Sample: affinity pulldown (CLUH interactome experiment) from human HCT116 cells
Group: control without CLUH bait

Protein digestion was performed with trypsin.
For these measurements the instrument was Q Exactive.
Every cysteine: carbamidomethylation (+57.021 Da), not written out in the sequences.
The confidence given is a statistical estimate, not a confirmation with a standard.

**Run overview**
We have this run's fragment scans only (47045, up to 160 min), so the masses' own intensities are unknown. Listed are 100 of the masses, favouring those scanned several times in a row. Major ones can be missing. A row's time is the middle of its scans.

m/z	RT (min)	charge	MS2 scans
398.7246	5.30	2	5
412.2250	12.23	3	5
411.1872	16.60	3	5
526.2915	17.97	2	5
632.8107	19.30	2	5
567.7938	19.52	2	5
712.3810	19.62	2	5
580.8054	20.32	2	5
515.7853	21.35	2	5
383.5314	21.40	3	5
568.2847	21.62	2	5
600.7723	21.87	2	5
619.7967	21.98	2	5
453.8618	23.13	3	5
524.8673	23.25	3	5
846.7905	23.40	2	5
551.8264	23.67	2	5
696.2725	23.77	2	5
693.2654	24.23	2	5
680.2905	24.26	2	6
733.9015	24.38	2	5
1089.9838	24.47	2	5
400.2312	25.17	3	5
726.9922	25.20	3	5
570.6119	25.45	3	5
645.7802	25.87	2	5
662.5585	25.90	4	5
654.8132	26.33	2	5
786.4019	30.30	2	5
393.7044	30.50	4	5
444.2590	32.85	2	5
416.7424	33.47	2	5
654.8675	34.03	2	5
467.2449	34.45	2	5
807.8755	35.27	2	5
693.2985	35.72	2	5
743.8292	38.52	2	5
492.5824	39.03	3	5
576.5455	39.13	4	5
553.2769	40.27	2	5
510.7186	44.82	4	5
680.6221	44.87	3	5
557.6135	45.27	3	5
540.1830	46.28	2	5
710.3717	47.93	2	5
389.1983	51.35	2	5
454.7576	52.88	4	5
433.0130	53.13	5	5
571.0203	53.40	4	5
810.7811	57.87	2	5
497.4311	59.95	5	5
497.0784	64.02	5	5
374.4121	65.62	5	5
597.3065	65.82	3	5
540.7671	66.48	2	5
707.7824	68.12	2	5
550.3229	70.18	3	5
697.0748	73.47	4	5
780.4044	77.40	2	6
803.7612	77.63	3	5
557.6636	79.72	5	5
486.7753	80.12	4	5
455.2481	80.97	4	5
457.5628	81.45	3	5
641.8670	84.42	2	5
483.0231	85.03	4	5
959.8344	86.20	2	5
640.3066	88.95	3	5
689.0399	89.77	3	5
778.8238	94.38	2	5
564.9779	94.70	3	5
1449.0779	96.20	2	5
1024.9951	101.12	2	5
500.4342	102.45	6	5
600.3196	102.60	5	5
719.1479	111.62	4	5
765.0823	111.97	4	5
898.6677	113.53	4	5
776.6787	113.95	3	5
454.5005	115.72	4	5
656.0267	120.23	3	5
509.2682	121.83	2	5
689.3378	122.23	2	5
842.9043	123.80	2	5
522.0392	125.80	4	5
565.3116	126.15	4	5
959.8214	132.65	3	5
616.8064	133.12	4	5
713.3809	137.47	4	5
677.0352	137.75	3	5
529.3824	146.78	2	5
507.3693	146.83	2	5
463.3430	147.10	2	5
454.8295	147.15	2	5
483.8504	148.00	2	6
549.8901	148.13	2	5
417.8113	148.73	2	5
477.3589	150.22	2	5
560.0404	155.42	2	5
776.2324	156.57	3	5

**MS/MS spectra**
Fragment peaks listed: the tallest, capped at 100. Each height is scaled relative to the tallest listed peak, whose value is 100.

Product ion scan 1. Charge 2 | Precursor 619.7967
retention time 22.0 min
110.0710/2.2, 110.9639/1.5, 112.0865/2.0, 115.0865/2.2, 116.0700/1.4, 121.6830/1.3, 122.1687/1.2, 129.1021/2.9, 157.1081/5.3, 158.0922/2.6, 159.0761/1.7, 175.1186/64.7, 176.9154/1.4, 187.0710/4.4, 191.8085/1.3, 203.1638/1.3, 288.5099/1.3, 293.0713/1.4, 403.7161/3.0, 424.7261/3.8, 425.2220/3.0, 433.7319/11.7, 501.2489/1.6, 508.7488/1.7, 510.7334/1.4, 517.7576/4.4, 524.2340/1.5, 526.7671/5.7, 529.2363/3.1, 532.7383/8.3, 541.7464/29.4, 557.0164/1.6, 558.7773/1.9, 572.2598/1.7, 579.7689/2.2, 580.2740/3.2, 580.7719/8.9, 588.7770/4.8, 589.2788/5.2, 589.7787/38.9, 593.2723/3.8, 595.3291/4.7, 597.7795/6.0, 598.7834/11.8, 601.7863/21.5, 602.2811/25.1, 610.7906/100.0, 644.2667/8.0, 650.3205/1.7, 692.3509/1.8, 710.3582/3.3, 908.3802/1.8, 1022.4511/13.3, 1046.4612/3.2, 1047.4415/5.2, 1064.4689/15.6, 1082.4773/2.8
Likeliest peptide: GEADRDTYRR (firm)
Peak annotations:
y1	175.12
y4	595.33
y5	710.36
y6^2+	433.73
y8^2+	526.77
b2	187.07
b5	529.24
b6	644.27
b8	908.38
b9	1064.47
b9^2+	532.74
y1-H2O	157.11
y1-NH3	158.09
y5-H2O	692.35
y6-H2O^2+	424.73
y6-NH3^2+	425.22
y8-H2O^2+	517.76
b9-H2O	1046.46
b9-NH3	1047.44
b9-NH3^2+	524.23
a2	159.08
parent-H2O^2+	610.79
imm R-NH3	112.09

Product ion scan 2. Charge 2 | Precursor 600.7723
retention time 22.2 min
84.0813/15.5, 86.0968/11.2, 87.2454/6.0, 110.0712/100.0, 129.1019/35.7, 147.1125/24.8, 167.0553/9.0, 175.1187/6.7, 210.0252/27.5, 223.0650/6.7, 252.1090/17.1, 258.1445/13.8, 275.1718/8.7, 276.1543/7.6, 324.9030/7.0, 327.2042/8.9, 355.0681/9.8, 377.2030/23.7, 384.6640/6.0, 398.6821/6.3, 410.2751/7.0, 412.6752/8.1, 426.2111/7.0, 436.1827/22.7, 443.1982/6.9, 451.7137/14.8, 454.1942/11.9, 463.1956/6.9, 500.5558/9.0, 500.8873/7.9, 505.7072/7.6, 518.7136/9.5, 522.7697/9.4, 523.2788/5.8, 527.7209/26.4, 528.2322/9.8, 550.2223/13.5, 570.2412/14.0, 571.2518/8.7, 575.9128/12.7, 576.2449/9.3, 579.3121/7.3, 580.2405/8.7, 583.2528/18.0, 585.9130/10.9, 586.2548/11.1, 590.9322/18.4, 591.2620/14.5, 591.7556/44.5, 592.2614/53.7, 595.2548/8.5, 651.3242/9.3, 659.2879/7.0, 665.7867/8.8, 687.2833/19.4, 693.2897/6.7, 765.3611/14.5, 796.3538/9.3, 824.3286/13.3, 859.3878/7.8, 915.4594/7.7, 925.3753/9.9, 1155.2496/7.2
Likeliest peptide: KFSCEICEK (good)
Peak annotations:
y1	147.11
y2	276.15
y3	436.18
b6	765.36
b7	925.38
b7^2+	463.20
b8^2+	527.72
y1-H2O	129.10
y2-H2O	258.14
b7-H2O^2+	454.19
b8-H2O^2+	518.71
parent-NH3^2+	592.26
imm K-NH3	84.08
imm L/I	86.10

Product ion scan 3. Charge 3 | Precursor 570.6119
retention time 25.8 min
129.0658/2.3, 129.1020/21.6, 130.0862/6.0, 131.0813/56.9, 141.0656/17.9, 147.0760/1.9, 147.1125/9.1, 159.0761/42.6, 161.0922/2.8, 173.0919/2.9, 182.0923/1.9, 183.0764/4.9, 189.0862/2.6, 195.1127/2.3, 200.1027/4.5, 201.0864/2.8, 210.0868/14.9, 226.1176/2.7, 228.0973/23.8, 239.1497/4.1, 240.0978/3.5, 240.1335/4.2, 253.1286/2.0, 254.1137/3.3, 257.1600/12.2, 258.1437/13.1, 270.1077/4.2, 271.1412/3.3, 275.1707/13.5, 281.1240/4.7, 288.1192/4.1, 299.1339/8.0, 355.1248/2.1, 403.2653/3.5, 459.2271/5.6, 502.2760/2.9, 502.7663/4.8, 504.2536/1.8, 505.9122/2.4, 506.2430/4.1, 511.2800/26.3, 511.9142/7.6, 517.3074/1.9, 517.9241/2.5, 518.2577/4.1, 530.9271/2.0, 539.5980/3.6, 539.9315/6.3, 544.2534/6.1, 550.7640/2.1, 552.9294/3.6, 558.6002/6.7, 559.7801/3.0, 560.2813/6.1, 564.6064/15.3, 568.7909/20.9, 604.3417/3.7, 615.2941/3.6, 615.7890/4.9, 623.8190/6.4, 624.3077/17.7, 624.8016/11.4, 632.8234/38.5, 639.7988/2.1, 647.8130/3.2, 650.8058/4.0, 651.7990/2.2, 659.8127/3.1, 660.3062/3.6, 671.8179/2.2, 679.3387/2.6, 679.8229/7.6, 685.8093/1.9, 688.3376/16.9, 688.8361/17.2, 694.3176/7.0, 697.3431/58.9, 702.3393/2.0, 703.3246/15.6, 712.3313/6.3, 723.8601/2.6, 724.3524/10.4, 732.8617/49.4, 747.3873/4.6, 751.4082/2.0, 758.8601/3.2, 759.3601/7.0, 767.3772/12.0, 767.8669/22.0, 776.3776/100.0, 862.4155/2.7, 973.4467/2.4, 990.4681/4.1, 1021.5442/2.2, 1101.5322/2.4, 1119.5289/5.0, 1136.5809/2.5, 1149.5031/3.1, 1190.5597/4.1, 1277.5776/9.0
Likeliest peptide: GTSAEQDNRFSNKQK (firm)
Peak annotations:
y1	147.11
y2	275.17
y3	403.27
y4	517.31
y5	604.34
y6	751.41
y8	1021.54
y8^2+	511.28
y9	1136.58
y9^2+	568.79
y10^2+	632.82
y11^2+	697.34
y12^2+	732.86
y13^2+	776.38
y13^3+	517.92
b2	159.08
y1-H2O	129.10
y1-NH3	130.09
y2-H2O	257.16
y2-NH3	258.14
y8-H2O^2+	502.28
y8-NH3^2+	502.77
y9-NH3^2+	560.28
y10-H2O^2+	623.82
y10-NH3^2+	624.31
y11-H2O^2+	688.34
y11-NH3^2+	688.84
y12-H2O^2+	723.86
y12-NH3^2+	724.35
y13-H2O^2+	767.38
y13-NH3^2+	767.87
b2-H2O	141.07
b3-H2O	228.10
b4-H2O	299.13
a2	131.08
parent-H2O^3+	564.61
int. TS-CO	161.09
int. AE-CO	173.09
int. AE-H2O	183.08
int. TS	189.09
int. AE	201.09
int. SAE-H2O	270.11
int. SAE	288.12
y13^3+ isotope	518.26

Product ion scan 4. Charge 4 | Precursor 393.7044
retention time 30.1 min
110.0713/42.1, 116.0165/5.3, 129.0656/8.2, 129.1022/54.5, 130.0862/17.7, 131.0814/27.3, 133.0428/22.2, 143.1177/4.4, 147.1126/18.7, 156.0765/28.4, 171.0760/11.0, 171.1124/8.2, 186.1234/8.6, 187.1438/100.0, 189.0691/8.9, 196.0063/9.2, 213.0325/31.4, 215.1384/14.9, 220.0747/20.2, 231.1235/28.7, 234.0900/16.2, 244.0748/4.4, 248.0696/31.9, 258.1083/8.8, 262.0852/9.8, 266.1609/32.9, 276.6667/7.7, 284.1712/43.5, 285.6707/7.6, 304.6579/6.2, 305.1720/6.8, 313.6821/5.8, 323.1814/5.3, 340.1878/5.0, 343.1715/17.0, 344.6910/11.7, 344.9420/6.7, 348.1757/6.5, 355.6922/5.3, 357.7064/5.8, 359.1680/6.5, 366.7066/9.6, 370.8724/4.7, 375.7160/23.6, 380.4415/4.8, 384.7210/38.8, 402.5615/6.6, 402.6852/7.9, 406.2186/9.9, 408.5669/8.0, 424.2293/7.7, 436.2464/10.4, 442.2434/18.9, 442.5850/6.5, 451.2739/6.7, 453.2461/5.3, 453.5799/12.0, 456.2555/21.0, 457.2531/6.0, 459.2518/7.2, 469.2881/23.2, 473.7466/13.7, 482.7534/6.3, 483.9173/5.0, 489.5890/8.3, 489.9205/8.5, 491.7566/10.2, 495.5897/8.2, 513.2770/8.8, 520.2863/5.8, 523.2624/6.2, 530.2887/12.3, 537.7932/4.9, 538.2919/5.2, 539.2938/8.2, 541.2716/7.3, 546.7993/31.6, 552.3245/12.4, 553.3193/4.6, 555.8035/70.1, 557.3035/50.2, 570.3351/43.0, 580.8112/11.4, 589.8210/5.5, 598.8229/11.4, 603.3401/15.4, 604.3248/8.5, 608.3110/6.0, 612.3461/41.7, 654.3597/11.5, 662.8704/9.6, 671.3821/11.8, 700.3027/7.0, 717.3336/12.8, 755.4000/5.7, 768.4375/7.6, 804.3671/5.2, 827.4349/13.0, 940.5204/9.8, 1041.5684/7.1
Likeliest peptide: SCTLARDPTTGKHK (firm)
Peak annotations:
y1	147.11
y2	284.17
y4	469.29
y5	570.34
y5^2+	285.67
y6	671.38
y7	768.44
y7^2+	384.72
y9^2+	520.29
y10^2+	555.80
y10^3+	370.87
y11^2+	612.35
y11^3+	408.57
y12^2+	662.87
y13^3+	495.59
b2	248.07
b7	804.37
b7^2+	402.69
y1-H2O	129.10
y1-NH3	130.09
y2-H2O	266.16
y4-H2O	451.27
y5-H2O	552.32
y5-H2O^2+	276.67
y6-NH3	654.36
y7-H2O^2+	375.72
y10-H2O^2+	546.80
y11-H2O^2+	603.34
a2	220.07
int. GKH	323.18
int. ARD	343.17
int. TGKH	424.23
int. LARD	456.26
imm H	110.07
imm C(cam)	133.04

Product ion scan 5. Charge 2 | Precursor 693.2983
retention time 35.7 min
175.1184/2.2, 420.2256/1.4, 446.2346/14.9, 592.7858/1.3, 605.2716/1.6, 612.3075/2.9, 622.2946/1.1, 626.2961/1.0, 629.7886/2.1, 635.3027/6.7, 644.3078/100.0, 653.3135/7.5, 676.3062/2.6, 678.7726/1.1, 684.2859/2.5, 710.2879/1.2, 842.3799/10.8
Likeliest peptide: MTSERAPS(ph)PSSR (good)
Peak annotations:
y1	175.12
y4	446.23
y6	710.29
b5	605.27
b6	676.31
y6-H3PO4	612.31
y8-H3PO4^2+	420.23
b8-H3PO4	842.38
parent-H3PO4^2+	644.31
parent-H2O^2+	684.29

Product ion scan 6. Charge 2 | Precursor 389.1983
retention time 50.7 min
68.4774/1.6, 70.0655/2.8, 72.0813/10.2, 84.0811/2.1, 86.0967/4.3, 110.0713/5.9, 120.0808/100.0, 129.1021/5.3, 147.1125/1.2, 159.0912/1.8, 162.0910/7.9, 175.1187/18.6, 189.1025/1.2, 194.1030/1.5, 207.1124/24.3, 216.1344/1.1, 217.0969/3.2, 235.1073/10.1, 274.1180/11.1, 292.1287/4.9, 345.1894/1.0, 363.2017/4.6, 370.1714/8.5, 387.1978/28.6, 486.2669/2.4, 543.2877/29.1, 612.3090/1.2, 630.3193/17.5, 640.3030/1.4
Likeliest peptide: FSGVPDR (firm)
Peak annotations:
y1	175.12
y3	387.20
y4	486.27
y5	543.29
y6	630.32
b2	235.11
b3	292.13
y3-NH3	370.17
y6-H2O	612.31
b2-H2O	217.10
b3-H2O	274.12
a2	207.11
imm P	70.07
imm V	72.08
imm F	120.08

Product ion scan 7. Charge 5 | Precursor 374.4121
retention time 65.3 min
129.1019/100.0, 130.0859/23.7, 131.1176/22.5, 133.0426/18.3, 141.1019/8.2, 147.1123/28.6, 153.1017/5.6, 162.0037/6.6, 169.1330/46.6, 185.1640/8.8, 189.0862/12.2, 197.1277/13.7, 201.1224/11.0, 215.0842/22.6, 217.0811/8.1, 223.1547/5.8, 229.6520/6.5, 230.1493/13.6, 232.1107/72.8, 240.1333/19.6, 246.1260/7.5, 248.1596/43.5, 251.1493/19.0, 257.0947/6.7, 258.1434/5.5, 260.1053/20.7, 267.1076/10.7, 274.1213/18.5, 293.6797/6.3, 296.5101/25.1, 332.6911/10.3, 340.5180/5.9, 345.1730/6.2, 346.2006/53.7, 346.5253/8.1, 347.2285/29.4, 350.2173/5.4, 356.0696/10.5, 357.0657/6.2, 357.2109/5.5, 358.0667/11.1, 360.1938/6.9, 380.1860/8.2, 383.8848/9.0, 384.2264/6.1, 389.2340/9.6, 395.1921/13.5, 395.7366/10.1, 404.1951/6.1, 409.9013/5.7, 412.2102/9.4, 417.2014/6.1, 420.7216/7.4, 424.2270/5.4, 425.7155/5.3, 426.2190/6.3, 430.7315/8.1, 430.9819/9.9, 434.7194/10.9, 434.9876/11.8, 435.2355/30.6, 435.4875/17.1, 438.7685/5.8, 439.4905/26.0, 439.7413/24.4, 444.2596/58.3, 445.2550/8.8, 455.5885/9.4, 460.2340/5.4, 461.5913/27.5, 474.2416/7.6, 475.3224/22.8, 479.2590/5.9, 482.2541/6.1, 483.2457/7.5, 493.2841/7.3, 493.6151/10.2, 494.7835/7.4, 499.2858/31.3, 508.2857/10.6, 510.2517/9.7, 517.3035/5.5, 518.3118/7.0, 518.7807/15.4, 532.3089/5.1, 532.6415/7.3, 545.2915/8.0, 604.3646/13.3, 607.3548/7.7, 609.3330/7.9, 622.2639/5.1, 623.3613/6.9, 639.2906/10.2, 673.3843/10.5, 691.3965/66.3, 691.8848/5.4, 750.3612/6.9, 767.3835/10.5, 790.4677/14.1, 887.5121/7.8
Likeliest peptide: LCVLHEKTPVSEKVTK (firm)
Peak annotations:
y1	147.11
y2	248.16
y3	347.23
y4	475.32
y5	604.36
y6	691.40
y6^2+	346.20
y7	790.47
y7^2+	395.74
y8	887.51
y8^2+	444.26
y8^3+	296.51
y9^2+	494.78
y12^2+	691.88
y12^3+	461.59
y13^3+	499.29
y14^3+	532.31
b2	274.12
b9^3+	360.19
y1-H2O	129.10
y1-NH3	130.09
y2-H2O	230.15
y4-NH3^2+	229.65
y5-H2O^2+	293.68
y6-H2O	673.38
b8-H2O^2+	482.25
a2	246.13
int. SEK	345.17
int. VLH	350.22
int. EKV	357.21
int. VLHE	479.26
int. LHEK	508.29
int. CVLH	510.25
imm C(cam)	133.04
y14^3+ isotope	532.64

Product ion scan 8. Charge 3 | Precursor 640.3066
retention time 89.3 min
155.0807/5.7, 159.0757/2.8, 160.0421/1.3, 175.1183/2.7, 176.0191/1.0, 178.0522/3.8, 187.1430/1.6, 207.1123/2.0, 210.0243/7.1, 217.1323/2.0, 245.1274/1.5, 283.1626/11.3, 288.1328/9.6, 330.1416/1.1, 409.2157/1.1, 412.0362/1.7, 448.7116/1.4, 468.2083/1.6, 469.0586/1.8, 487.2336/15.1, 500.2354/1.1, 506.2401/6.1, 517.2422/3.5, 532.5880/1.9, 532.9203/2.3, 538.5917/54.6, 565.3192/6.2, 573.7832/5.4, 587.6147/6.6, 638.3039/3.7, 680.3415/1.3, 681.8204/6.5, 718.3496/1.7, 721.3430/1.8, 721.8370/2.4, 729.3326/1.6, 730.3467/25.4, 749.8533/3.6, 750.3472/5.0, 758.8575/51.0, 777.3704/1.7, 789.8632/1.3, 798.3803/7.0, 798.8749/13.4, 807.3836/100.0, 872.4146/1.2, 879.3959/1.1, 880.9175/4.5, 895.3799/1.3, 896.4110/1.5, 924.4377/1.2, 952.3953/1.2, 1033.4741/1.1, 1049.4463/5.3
Likeliest peptide: ASFPGPSELHSEDSRFR (firm)
Peak annotations:
y1	175.12
y4	565.32
y4^2+	283.16
y5	680.34
y7	896.41
y7^2+	448.71
y8	1033.47
y8^2+	517.24
y9^2+	573.78
y10^2+	638.30
y11^2+	681.82
y12^2+	730.35
y13^2+	758.86
y14^2+	807.38
y14^3+	538.59
y15^2+	880.92
y15^3+	587.61
y16^2+	924.44
b2	159.08
y7-NH3	879.40
y12-H2O^2+	721.34
y12-NH3^2+	721.84
y13-H2O^2+	749.85
y13-NH3^2+	750.35
y14-H2O^2+	798.38
y14-NH3^2+	798.87
b3-H2O	288.13
int. PG	155.08
int. FP-CO	217.13
int. FP	245.13
int. PGPSE	468.21

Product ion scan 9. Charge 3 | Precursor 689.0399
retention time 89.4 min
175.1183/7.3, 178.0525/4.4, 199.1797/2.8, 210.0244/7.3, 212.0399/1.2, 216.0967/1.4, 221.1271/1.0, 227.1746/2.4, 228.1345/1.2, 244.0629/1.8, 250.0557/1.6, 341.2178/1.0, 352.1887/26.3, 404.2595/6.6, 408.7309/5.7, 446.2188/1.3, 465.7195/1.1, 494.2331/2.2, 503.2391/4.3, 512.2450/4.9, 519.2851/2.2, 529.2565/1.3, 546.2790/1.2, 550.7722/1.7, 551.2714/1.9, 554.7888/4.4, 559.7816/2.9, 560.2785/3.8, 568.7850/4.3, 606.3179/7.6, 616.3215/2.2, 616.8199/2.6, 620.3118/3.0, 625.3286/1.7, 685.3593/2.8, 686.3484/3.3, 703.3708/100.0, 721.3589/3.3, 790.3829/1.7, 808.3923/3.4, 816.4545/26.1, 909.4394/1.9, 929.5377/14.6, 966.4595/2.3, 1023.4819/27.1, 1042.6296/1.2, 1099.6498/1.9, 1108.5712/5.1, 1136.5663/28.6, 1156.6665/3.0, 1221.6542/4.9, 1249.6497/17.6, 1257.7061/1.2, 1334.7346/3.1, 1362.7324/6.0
Likeliest peptide: TRTFNTSTGGLLLPSDTKR (firm)
Peak annotations:
y1	175.12
y3	404.26
y4	519.29
y5	606.32
y6	703.37
y6^2+	352.19
y7	816.45
y7^2+	408.73
y8	929.54
y9	1042.63
y10	1099.65
y11	1156.67
y12	1257.71
b5	620.31
b6	721.36
b7	808.39
b8	909.44
b9	966.46
b10	1023.48
b10^2+	512.25
b11	1136.57
b11^2+	568.79
b12	1249.65
b12^2+	625.33
b13	1362.73
y6-H2O	685.36
y6-NH3	686.35
b7-H2O	790.38
b8-H2O^2+	446.22
b10-H2O^2+	503.24
b11-H2O^2+	559.78
b11-NH3^2+	560.28
b12-H2O^2+	616.32
b12-NH3^2+	616.82
a11	1108.57
a12	1221.65
a13	1334.73
int. LL-CO	199.18
int. NT	216.10
int. LL	227.17
int. GGL	228.13
int. GGLL	341.22
int. PSDTK	529.26

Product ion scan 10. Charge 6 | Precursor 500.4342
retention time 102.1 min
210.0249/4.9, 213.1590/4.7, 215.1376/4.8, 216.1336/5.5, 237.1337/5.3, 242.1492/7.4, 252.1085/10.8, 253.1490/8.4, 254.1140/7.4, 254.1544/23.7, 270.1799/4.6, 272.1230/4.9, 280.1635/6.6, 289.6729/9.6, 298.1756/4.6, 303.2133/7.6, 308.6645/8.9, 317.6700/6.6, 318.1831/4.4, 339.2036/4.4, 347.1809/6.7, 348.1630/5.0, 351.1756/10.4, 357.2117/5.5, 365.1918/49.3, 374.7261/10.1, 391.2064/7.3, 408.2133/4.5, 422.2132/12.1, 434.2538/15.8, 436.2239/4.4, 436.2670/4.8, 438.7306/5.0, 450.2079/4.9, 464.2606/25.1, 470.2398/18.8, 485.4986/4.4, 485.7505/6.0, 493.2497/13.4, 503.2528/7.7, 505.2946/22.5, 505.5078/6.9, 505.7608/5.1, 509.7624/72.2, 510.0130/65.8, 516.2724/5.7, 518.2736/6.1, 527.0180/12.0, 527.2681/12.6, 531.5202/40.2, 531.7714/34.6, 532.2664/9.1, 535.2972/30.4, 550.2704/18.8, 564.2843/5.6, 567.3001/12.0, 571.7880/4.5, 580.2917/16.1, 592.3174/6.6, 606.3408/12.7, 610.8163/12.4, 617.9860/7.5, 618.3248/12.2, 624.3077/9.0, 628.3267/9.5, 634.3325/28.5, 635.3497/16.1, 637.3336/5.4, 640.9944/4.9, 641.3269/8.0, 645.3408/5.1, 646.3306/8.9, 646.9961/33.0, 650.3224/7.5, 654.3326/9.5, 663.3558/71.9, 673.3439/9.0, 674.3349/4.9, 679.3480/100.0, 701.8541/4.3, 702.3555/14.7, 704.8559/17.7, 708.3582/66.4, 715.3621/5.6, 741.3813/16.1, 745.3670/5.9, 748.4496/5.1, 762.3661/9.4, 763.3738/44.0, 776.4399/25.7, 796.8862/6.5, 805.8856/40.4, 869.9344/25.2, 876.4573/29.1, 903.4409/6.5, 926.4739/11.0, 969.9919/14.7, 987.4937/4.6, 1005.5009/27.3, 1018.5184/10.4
Likeliest peptide: LNHVAAGLVSPSLKSDTSSKEIEEAMKR (firm)
Peak annotations:
y2	303.21
y3	434.25
y4	505.29
y4^2+	253.15
y5	634.33
y5^2+	317.67
y6	763.37
y7	876.46
y7^2+	438.73
y8	1005.50
y8^2+	503.25
y9^2+	567.30
y10^2+	610.82
y11^2+	654.33
y12^2+	704.86
y12^3+	470.24
y13^2+	762.37
y14^2+	805.89
y15^2+	869.93
y15^3+	580.29
y16^2+	926.47
y16^3+	617.99
y17^2+	969.99
y17^3+	647.00
y18^2+	1018.52
y18^3+	679.35
y19^3+	708.36
y20^3+	741.38
b3	365.19
b4	464.26
b5	535.30
b7	663.36
b8	776.44
y5-H2O^2+	308.66
y6-H2O	745.37
y8-H2O	987.49
y14-H2O^2+	796.89
b3-H2O	347.18
b3-NH3	348.16
b5-NH3	518.27
b7-H2O	645.34
b7-NH3	646.33
a4	436.27
a8	748.45
int. LV	213.16
int. KS	216.13
int. HV	237.13
int. VAA	242.15
int. NH	252.11
int. SPS-H2O	254.11
int. GLV	270.18
int. SPS	272.12
int. PSL-H2O	280.16
int. PSL	298.18
int. NHV	351.18
int. GLVS	357.21
int. NHVA	422.21
int. PSLKSD	628.33
y16^3+ isotope	618.32

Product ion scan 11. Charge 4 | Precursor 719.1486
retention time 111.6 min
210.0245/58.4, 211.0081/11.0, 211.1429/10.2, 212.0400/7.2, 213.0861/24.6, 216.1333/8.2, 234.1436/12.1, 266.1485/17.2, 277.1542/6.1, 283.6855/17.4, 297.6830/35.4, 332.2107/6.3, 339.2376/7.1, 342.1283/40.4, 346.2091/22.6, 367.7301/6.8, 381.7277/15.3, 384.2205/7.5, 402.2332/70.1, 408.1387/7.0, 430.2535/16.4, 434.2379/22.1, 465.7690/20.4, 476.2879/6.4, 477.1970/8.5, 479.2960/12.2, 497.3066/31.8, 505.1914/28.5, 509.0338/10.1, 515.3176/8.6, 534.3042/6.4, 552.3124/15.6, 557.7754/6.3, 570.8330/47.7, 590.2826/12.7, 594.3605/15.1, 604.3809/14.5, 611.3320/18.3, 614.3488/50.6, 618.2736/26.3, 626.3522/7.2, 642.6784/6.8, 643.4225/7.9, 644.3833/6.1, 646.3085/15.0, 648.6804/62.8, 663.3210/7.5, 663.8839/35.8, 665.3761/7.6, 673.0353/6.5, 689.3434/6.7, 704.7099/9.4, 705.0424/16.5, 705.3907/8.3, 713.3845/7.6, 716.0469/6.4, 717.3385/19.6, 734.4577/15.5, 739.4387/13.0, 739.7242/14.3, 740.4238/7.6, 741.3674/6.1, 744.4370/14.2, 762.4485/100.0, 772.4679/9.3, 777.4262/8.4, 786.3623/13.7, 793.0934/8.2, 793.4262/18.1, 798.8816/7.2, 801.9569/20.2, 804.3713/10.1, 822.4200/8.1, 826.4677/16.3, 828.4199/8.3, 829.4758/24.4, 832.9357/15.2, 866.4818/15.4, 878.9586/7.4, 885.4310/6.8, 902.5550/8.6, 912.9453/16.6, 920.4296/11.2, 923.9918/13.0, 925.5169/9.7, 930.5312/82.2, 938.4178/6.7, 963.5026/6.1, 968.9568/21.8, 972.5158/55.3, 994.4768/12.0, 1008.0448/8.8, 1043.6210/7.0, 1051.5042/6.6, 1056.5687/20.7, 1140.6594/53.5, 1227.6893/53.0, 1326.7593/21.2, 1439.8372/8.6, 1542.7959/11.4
Likeliest peptide: ASKPLPPAPAPDEYLVSPITGEKIPASK (firm)
Peak annotations:
y2	234.14
y4	402.23
y5	515.32
y8	829.48
y11	1140.66
y11^2+	570.83
y12	1227.69
y12^2+	614.35
y13	1326.76
y13^2+	663.88
y14	1439.84
y15^2+	801.96
y16^2+	866.48
y17^2+	923.99
y18^3+	648.68
y19^2+	1008.04
y20^2+	1056.57
y20^3+	704.71
y23^3+	793.09
b4	384.22
b5	497.31
b6	594.36
b6^2+	297.68
b7^2+	346.21
b8	762.45
b8^2+	381.73
b9^2+	430.25
b10	930.53
b10^2+	465.77
b19^2+	972.52
y2-H2O	216.13
y18-H2O^2+	963.50
b5-H2O	479.30
b8-H2O	744.44
a8	734.46
int. PL	211.14
int. PD	213.09
int. PPA	266.15
int. YL	277.15
int. KPL	339.24
int. PDE	342.13
int. DEY	408.14
int. PPAPA	434.24
int. PLPPA	476.29
int. PDEY	505.19
int. PDEYL	618.27
int. PITGEK	626.35
int. PDEYLV	717.34
y20^3+ isotope	705.04
y23^3+ isotope	793.43

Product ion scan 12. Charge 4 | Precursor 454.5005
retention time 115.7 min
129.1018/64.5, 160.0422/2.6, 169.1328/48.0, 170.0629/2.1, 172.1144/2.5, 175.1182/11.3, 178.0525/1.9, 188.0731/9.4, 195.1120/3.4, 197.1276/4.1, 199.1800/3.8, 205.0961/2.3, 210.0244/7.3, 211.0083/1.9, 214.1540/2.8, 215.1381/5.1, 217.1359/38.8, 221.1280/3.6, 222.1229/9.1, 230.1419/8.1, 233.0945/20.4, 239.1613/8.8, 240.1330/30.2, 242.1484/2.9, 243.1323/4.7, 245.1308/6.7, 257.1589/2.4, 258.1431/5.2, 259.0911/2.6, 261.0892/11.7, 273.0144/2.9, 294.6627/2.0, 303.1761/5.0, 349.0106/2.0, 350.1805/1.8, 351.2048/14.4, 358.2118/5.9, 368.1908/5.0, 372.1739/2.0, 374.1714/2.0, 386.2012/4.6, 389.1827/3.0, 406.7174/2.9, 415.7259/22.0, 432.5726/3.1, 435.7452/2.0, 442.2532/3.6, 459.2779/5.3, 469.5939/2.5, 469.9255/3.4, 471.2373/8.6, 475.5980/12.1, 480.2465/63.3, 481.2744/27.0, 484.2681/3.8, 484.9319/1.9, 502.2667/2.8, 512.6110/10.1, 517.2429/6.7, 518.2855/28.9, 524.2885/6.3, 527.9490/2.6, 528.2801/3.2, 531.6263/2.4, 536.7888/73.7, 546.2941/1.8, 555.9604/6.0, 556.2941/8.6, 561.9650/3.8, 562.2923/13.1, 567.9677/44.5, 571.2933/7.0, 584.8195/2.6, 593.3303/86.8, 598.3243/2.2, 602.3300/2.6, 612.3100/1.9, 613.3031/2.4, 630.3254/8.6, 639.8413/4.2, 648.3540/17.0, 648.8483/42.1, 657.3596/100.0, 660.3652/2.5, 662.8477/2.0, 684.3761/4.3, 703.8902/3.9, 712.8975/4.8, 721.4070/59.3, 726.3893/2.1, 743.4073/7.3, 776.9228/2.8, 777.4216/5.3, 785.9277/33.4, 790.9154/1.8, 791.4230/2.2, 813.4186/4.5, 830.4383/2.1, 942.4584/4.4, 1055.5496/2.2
Likeliest peptide: IMEKQLLEELERQR (firm)
Peak annotations:
y1	175.12
y2	303.18
y3	459.28
y3^2+	230.14
y4^2+	294.66
y5^2+	351.20
y6	830.44
y6^2+	415.73
y7^2+	480.25
y8^2+	536.79
y9^2+	593.33
y10^2+	657.36
y11^2+	721.41
y11^3+	481.27
y12^2+	785.93
y12^3+	524.29
y13^3+	567.97
b2	245.13
b3	374.17
b4	502.27
b5	630.33
b6	743.41
y3-NH3	442.25
y4-NH3	571.29
y5-NH3	684.38
y6-NH3	813.42
y6-H2O^2+	406.72
y7-NH3	942.46
y7-H2O^2+	471.24
y8-NH3	1055.55
y8-NH3^2+	528.28
y9-NH3^2+	584.82
y10-H2O^2+	648.35
y10-NH3^2+	648.85
y11-NH3^2+	712.90
y12-H2O^2+	776.92
y12-NH3^2+	777.42
b5-H2O	612.31
b5-NH3	613.30
b6-NH3	726.39
a2	217.14
a5	602.33
int. QL-CO	214.15
int. LE-CO	215.14
int. ME-CO	233.09
int. EK-H2O	240.13
int. QL	242.15
int. LE	243.13
int. KQ	257.16
int. EK	258.14
int. EE	259.09
int. ME	261.09
int. EKQ-H2O	368.19
int. LEE	372.17
int. EKQ	386.20
int. MEK	389.18
int. MEKQ	517.24

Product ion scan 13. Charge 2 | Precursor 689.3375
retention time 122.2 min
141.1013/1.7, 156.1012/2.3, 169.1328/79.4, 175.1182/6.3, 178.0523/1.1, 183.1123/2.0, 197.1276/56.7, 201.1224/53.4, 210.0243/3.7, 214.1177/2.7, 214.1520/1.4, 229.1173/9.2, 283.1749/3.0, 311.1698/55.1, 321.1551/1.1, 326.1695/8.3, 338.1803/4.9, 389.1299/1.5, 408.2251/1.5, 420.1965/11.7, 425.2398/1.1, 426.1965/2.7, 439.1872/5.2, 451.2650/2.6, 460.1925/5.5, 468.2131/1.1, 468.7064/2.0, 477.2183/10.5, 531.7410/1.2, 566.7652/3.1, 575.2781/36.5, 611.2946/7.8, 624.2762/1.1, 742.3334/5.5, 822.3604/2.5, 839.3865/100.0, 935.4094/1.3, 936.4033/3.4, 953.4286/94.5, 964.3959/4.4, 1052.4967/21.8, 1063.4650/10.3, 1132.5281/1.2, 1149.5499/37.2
Likeliest peptide: DIPVNPMCIYR (firm)
Peak annotations:
y1	175.12
y2	338.18
y3	451.27
y4	611.29
y5	742.33
y6	839.39
y6^2+	420.20
y7	953.43
y7^2+	477.22
y8	1052.50
y9	1149.55
y9^2+	575.28
b2	229.12
b3	326.17
b4	425.24
y2-NH3	321.16
y6-NH3	822.36
y7-NH3	936.40
y7-NH3^2+	468.71
y9-NH3	1132.53
y9-NH3^2+	566.77
a2	201.12
int. PV-CO	169.13
int. PV	197.13
int. VN	214.12
int. PVN	311.17
int. PMC	389.13
int. PVNP	408.23

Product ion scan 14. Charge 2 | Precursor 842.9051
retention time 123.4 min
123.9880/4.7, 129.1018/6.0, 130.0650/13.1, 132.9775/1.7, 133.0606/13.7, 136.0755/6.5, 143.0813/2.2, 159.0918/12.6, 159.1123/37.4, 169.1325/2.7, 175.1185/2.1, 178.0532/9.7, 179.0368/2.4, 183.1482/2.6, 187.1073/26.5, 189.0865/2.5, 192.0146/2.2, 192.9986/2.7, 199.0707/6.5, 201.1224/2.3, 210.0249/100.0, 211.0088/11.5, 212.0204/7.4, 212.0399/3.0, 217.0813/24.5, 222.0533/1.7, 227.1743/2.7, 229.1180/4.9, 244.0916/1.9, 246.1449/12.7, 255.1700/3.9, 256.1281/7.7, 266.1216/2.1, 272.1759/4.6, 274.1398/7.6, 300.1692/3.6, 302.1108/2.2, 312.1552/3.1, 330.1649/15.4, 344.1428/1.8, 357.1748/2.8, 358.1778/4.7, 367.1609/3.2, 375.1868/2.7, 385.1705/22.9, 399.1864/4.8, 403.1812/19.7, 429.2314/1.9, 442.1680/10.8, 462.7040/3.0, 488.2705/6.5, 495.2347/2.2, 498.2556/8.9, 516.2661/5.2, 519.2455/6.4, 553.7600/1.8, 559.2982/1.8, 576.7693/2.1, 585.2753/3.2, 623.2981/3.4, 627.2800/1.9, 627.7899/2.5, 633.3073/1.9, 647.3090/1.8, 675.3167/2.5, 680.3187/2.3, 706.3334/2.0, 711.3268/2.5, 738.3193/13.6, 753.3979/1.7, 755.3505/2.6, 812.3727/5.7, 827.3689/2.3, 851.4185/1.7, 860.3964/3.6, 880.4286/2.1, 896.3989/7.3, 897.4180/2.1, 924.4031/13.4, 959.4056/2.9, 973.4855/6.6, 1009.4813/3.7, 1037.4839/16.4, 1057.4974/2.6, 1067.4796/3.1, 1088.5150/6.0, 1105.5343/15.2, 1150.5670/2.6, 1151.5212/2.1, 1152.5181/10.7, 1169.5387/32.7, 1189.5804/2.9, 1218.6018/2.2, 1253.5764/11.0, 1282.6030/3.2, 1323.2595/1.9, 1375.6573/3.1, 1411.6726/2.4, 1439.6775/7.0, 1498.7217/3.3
Likeliest peptide: SVSELPIM(ox)HQDWLN (firm)
Peak annotations:
y1	133.06
y2	246.14
y5	675.32
y6	812.37
y7	959.41
y9	1169.54
y9^2+	585.28
y10	1282.60
y11	1411.67
y11^2+	706.33
y12	1498.72
b2	187.11
b3	274.14
b4	403.18
b5	516.27
b11	1253.58
b12	1439.68
y2-NH3	229.12
y9-H2O	1151.52
y9-NH3	1152.52
y9-NH3^2+	576.77
y10-NH3^2+	633.31
b3-H2O	256.13
b4-H2O	385.17
b5-H2O	498.26
b11-CH4SO	1189.58
b12-CH4SO	1375.66
b12-H2O^2+	711.33
a2	159.11
a4	375.19
a5	488.27
int. SEL-H2O	312.16
int. SEL	330.16
int. PIM(ox)	358.18
int. VSEL	429.23
int. PIM(ox)H	495.23
int. PIM(ox)HQ	623.30
int. PIM(ox)HQD	738.32
imm W	159.09

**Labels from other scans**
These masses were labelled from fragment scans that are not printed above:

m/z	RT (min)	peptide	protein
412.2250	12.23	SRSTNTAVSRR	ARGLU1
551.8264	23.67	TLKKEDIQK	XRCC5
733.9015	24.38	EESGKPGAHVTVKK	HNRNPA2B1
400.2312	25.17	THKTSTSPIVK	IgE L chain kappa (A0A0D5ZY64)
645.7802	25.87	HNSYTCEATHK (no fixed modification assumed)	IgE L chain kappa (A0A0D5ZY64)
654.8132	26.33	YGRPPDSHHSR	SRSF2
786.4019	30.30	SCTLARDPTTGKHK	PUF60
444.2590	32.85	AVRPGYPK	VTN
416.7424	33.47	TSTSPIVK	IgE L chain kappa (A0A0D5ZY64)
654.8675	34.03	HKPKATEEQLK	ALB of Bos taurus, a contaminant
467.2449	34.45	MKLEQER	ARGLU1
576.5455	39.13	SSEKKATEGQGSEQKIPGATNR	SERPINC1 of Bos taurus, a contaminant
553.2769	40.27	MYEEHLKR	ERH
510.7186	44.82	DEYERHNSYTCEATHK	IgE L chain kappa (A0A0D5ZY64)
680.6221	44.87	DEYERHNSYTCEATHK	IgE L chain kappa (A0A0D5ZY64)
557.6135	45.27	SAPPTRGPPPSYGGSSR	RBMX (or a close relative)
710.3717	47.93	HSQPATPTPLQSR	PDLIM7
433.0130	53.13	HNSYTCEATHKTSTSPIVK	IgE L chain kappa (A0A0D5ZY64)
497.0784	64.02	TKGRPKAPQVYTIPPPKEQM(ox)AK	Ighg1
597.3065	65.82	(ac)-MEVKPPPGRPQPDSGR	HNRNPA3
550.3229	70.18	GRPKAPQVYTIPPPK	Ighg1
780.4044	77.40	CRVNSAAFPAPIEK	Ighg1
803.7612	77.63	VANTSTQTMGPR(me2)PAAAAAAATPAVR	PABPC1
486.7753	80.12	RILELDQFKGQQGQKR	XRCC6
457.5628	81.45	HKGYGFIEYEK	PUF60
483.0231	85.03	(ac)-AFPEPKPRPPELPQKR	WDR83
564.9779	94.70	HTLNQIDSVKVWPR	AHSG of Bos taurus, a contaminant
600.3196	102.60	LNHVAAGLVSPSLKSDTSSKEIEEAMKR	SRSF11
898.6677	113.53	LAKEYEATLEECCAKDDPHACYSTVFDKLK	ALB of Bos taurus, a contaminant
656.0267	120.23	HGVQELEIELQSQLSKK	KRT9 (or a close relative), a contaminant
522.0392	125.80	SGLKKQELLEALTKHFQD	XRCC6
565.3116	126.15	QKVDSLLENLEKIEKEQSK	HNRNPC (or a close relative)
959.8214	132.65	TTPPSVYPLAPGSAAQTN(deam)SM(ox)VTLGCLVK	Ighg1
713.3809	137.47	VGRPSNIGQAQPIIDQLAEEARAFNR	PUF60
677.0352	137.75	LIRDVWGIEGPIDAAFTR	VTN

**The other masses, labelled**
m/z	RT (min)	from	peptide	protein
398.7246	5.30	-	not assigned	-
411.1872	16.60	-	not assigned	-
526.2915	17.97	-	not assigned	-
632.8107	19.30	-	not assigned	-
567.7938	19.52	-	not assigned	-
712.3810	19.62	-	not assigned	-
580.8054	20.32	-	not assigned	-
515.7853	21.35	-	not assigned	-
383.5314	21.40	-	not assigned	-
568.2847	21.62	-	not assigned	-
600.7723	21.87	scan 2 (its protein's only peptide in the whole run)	KFSCEICEK	ZNF652 (or a close relative) (rests on one peptide)
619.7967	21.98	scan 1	GEADRDTYRR	RPS10
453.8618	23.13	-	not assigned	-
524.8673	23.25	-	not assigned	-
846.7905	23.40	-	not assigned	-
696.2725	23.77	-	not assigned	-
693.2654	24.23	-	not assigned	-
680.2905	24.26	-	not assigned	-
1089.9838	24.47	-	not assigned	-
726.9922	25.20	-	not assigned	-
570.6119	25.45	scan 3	GTSAEQDNRFSNKQK	SRRM1
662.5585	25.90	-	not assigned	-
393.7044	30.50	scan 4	SCTLARDPTTGKHK	PUF60
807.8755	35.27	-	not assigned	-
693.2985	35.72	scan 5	MTSERAPS(ph)PSSR	SRRM2
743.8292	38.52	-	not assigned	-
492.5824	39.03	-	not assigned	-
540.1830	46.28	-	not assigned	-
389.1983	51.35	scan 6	FSGVPDR	IgE L chain kappa (A0A0D5ZY64) (or a close relative)
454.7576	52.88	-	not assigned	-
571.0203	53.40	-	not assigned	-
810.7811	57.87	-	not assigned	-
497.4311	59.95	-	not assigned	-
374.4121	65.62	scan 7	LCVLHEKTPVSEKVTK	ALB of Bos taurus, a contaminant
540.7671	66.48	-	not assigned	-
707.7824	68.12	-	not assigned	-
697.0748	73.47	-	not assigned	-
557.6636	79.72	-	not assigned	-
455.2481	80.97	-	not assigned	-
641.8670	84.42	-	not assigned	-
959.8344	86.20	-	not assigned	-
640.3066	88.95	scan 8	ASFPGPSELHSEDSRFR	GDF15
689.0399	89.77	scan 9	TRTFNTSTGGLLLPSDTKR	XRCC6
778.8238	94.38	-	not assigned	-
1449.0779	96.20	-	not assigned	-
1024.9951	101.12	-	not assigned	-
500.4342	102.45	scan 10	LNHVAAGLVSPSLKSDTSSKEIEEAMKR	SRSF11
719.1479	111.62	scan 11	ASKPLPPAPAPDEYLVSPITGEKIPASK	SF3A1
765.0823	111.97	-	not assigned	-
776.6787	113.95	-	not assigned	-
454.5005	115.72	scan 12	IMEKQLLEELERQR	ARGLU1
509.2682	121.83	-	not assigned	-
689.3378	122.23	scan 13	DIPVNPMCIYR	SERPINC1 of Bos taurus, a contaminant
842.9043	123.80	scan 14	SVSELPIM(ox)HQDWLN	Ighg1
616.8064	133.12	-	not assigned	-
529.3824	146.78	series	likely a PEG-type polymer or detergent, one of a series 44.026 Da apart in neutral mass	-
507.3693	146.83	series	likely a PEG-type polymer or detergent, one of a series 44.026 Da apart in neutral mass	-
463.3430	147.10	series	likely a PEG-type polymer or detergent, one of a series 44.026 Da apart in neutral mass	-
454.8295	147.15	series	likely a PEG-type polymer or detergent, one of a series 44.026 Da apart in neutral mass	-
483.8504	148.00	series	likely a PEG-type polymer or detergent, one of a series 44.026 Da apart in neutral mass	-
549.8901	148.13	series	likely a PEG-type polymer or detergent, one of a series 44.026 Da apart in neutral mass	-
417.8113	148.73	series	likely a PEG-type polymer or detergent, one of a series 44.026 Da apart in neutral mass	-
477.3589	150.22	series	likely a PEG-type polymer or detergent, one of a series 44.026 Da apart in neutral mass	-
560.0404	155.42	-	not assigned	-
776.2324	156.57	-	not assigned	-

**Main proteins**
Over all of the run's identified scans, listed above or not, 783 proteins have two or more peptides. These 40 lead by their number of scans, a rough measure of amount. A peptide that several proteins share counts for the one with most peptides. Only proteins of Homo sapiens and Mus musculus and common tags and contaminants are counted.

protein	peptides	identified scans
Ig gamma-1 chain C region secreted form (Ighg1, P01868, Mus musculus)	91	1659
IgE L chain kappa (A0A0D5ZY64, Mus musculus)	71	636
Poly(U)-binding-splicing factor PUF60 (PUF60, Q9UHX1)	81	603
Albumin (ALB, P02769, Bos taurus), a common contaminant	94	430
Arginine and glutamate-rich protein 1 (ARGLU1, Q9NWB6)	52	249
Probable ATP-dependent RNA helicase DDX46 (DDX46, Q7L014)	76	248
Serine/arginine-rich splicing factor 11 (SRSF11, Q05519)	36	239
X-ray repair cross-complementing protein 6 (XRCC6, P12956)	66	225
Serine/arginine repetitive matrix protein 2 (SRRM2, Q9UQ35)	73	202
X-ray repair cross-complementing protein 5 (XRCC5, P13010)	56	192
Alpha-2-HS-glycoprotein (AHSG, P12763, Bos taurus), a common contaminant	35	191
Keratin, type II cytoskeletal 1 (KRT1, P04264), a common contaminant	66	188
Heterogeneous nuclear ribonucleoproteins A2/B1 (HNRNPA2B1, P22626)	33	158
IgM heavy chain variable region (K7TRR2, Mus musculus)	13	157
E3 ubiquitin-protein ligase RBBP6 (RBBP6, Q7Z6E9)	56	148
RNA-binding protein 25 (RBM25, P49756)	43	146
ATPase family AAA domain-containing protein 3A (ATAD3A, Q9NVI7)	45	138
Growth/differentiation factor 15 (GDF15, Q99988)	25	129
Heat shock cognate 71 kDa protein (HSPA8, P11142)	45	126
Keratin, type I cytoskeletal 9 (KRT9, P35527), a common contaminant	44	119
Pre-mRNA-processing factor 40 homolog A (PRPF40A, O75400)	45	118
Probable ATP-dependent RNA helicase DDX5 (DDX5, P17844)	51	108
Probable ATP-dependent RNA helicase DDX41 (DDX41, Q9UJV9)	44	107
Heterogeneous nuclear ribonucleoprotein U (HNRNPU, Q00839)	36	104
Antithrombin-III (SERPINC1, P41361, Bos taurus), a common contaminant	22	101
Trypsin (P00761, Sus scrofa), a common contaminant	17	96
ADP-ribosylation factor-like protein 6-interacting protein 4 (ARL6IP4, Q66PJ3)	23	95
Splicing factor 3B subunit 1 (SF3B1, O75533)	42	92
RNA-binding protein 39 (RBM39, Q14498)	35	92
Heterogeneous nuclear ribonucleoprotein A1 (HNRNPA1, P09651)	31	91
Putative RNA-binding protein Luc7-like 2 (LUC7L2, Q9Y383)	30	88
Luc7-like protein 3 (LUC7L3, O95232)	31	87
Keratin, type I cytoskeletal 10 (KRT10, P13645), a common contaminant	43	86
Tuftelin-interacting protein 11 (TFIP11, Q9UBB9)	44	85
Elongation factor 1-alpha 1 (EEF1A1, P68104) (or a close relative)	31	85
Actin, cytoplasmic 2 (ACTG1, P63261)	29	83
Heterogeneous nuclear ribonucleoproteins C1/C2 (HNRNPC, P07910)	24	82
MAb 31C6 heavy chain (HC, A0A0B6VMB2, Mus musculus) (or a close relative)	3	82
G patch domain-containing protein 1 (GPATCH1, Q9BRR8)	42	81
ATP-dependent RNA helicase DHX15 (DHX15, O43143)	39	80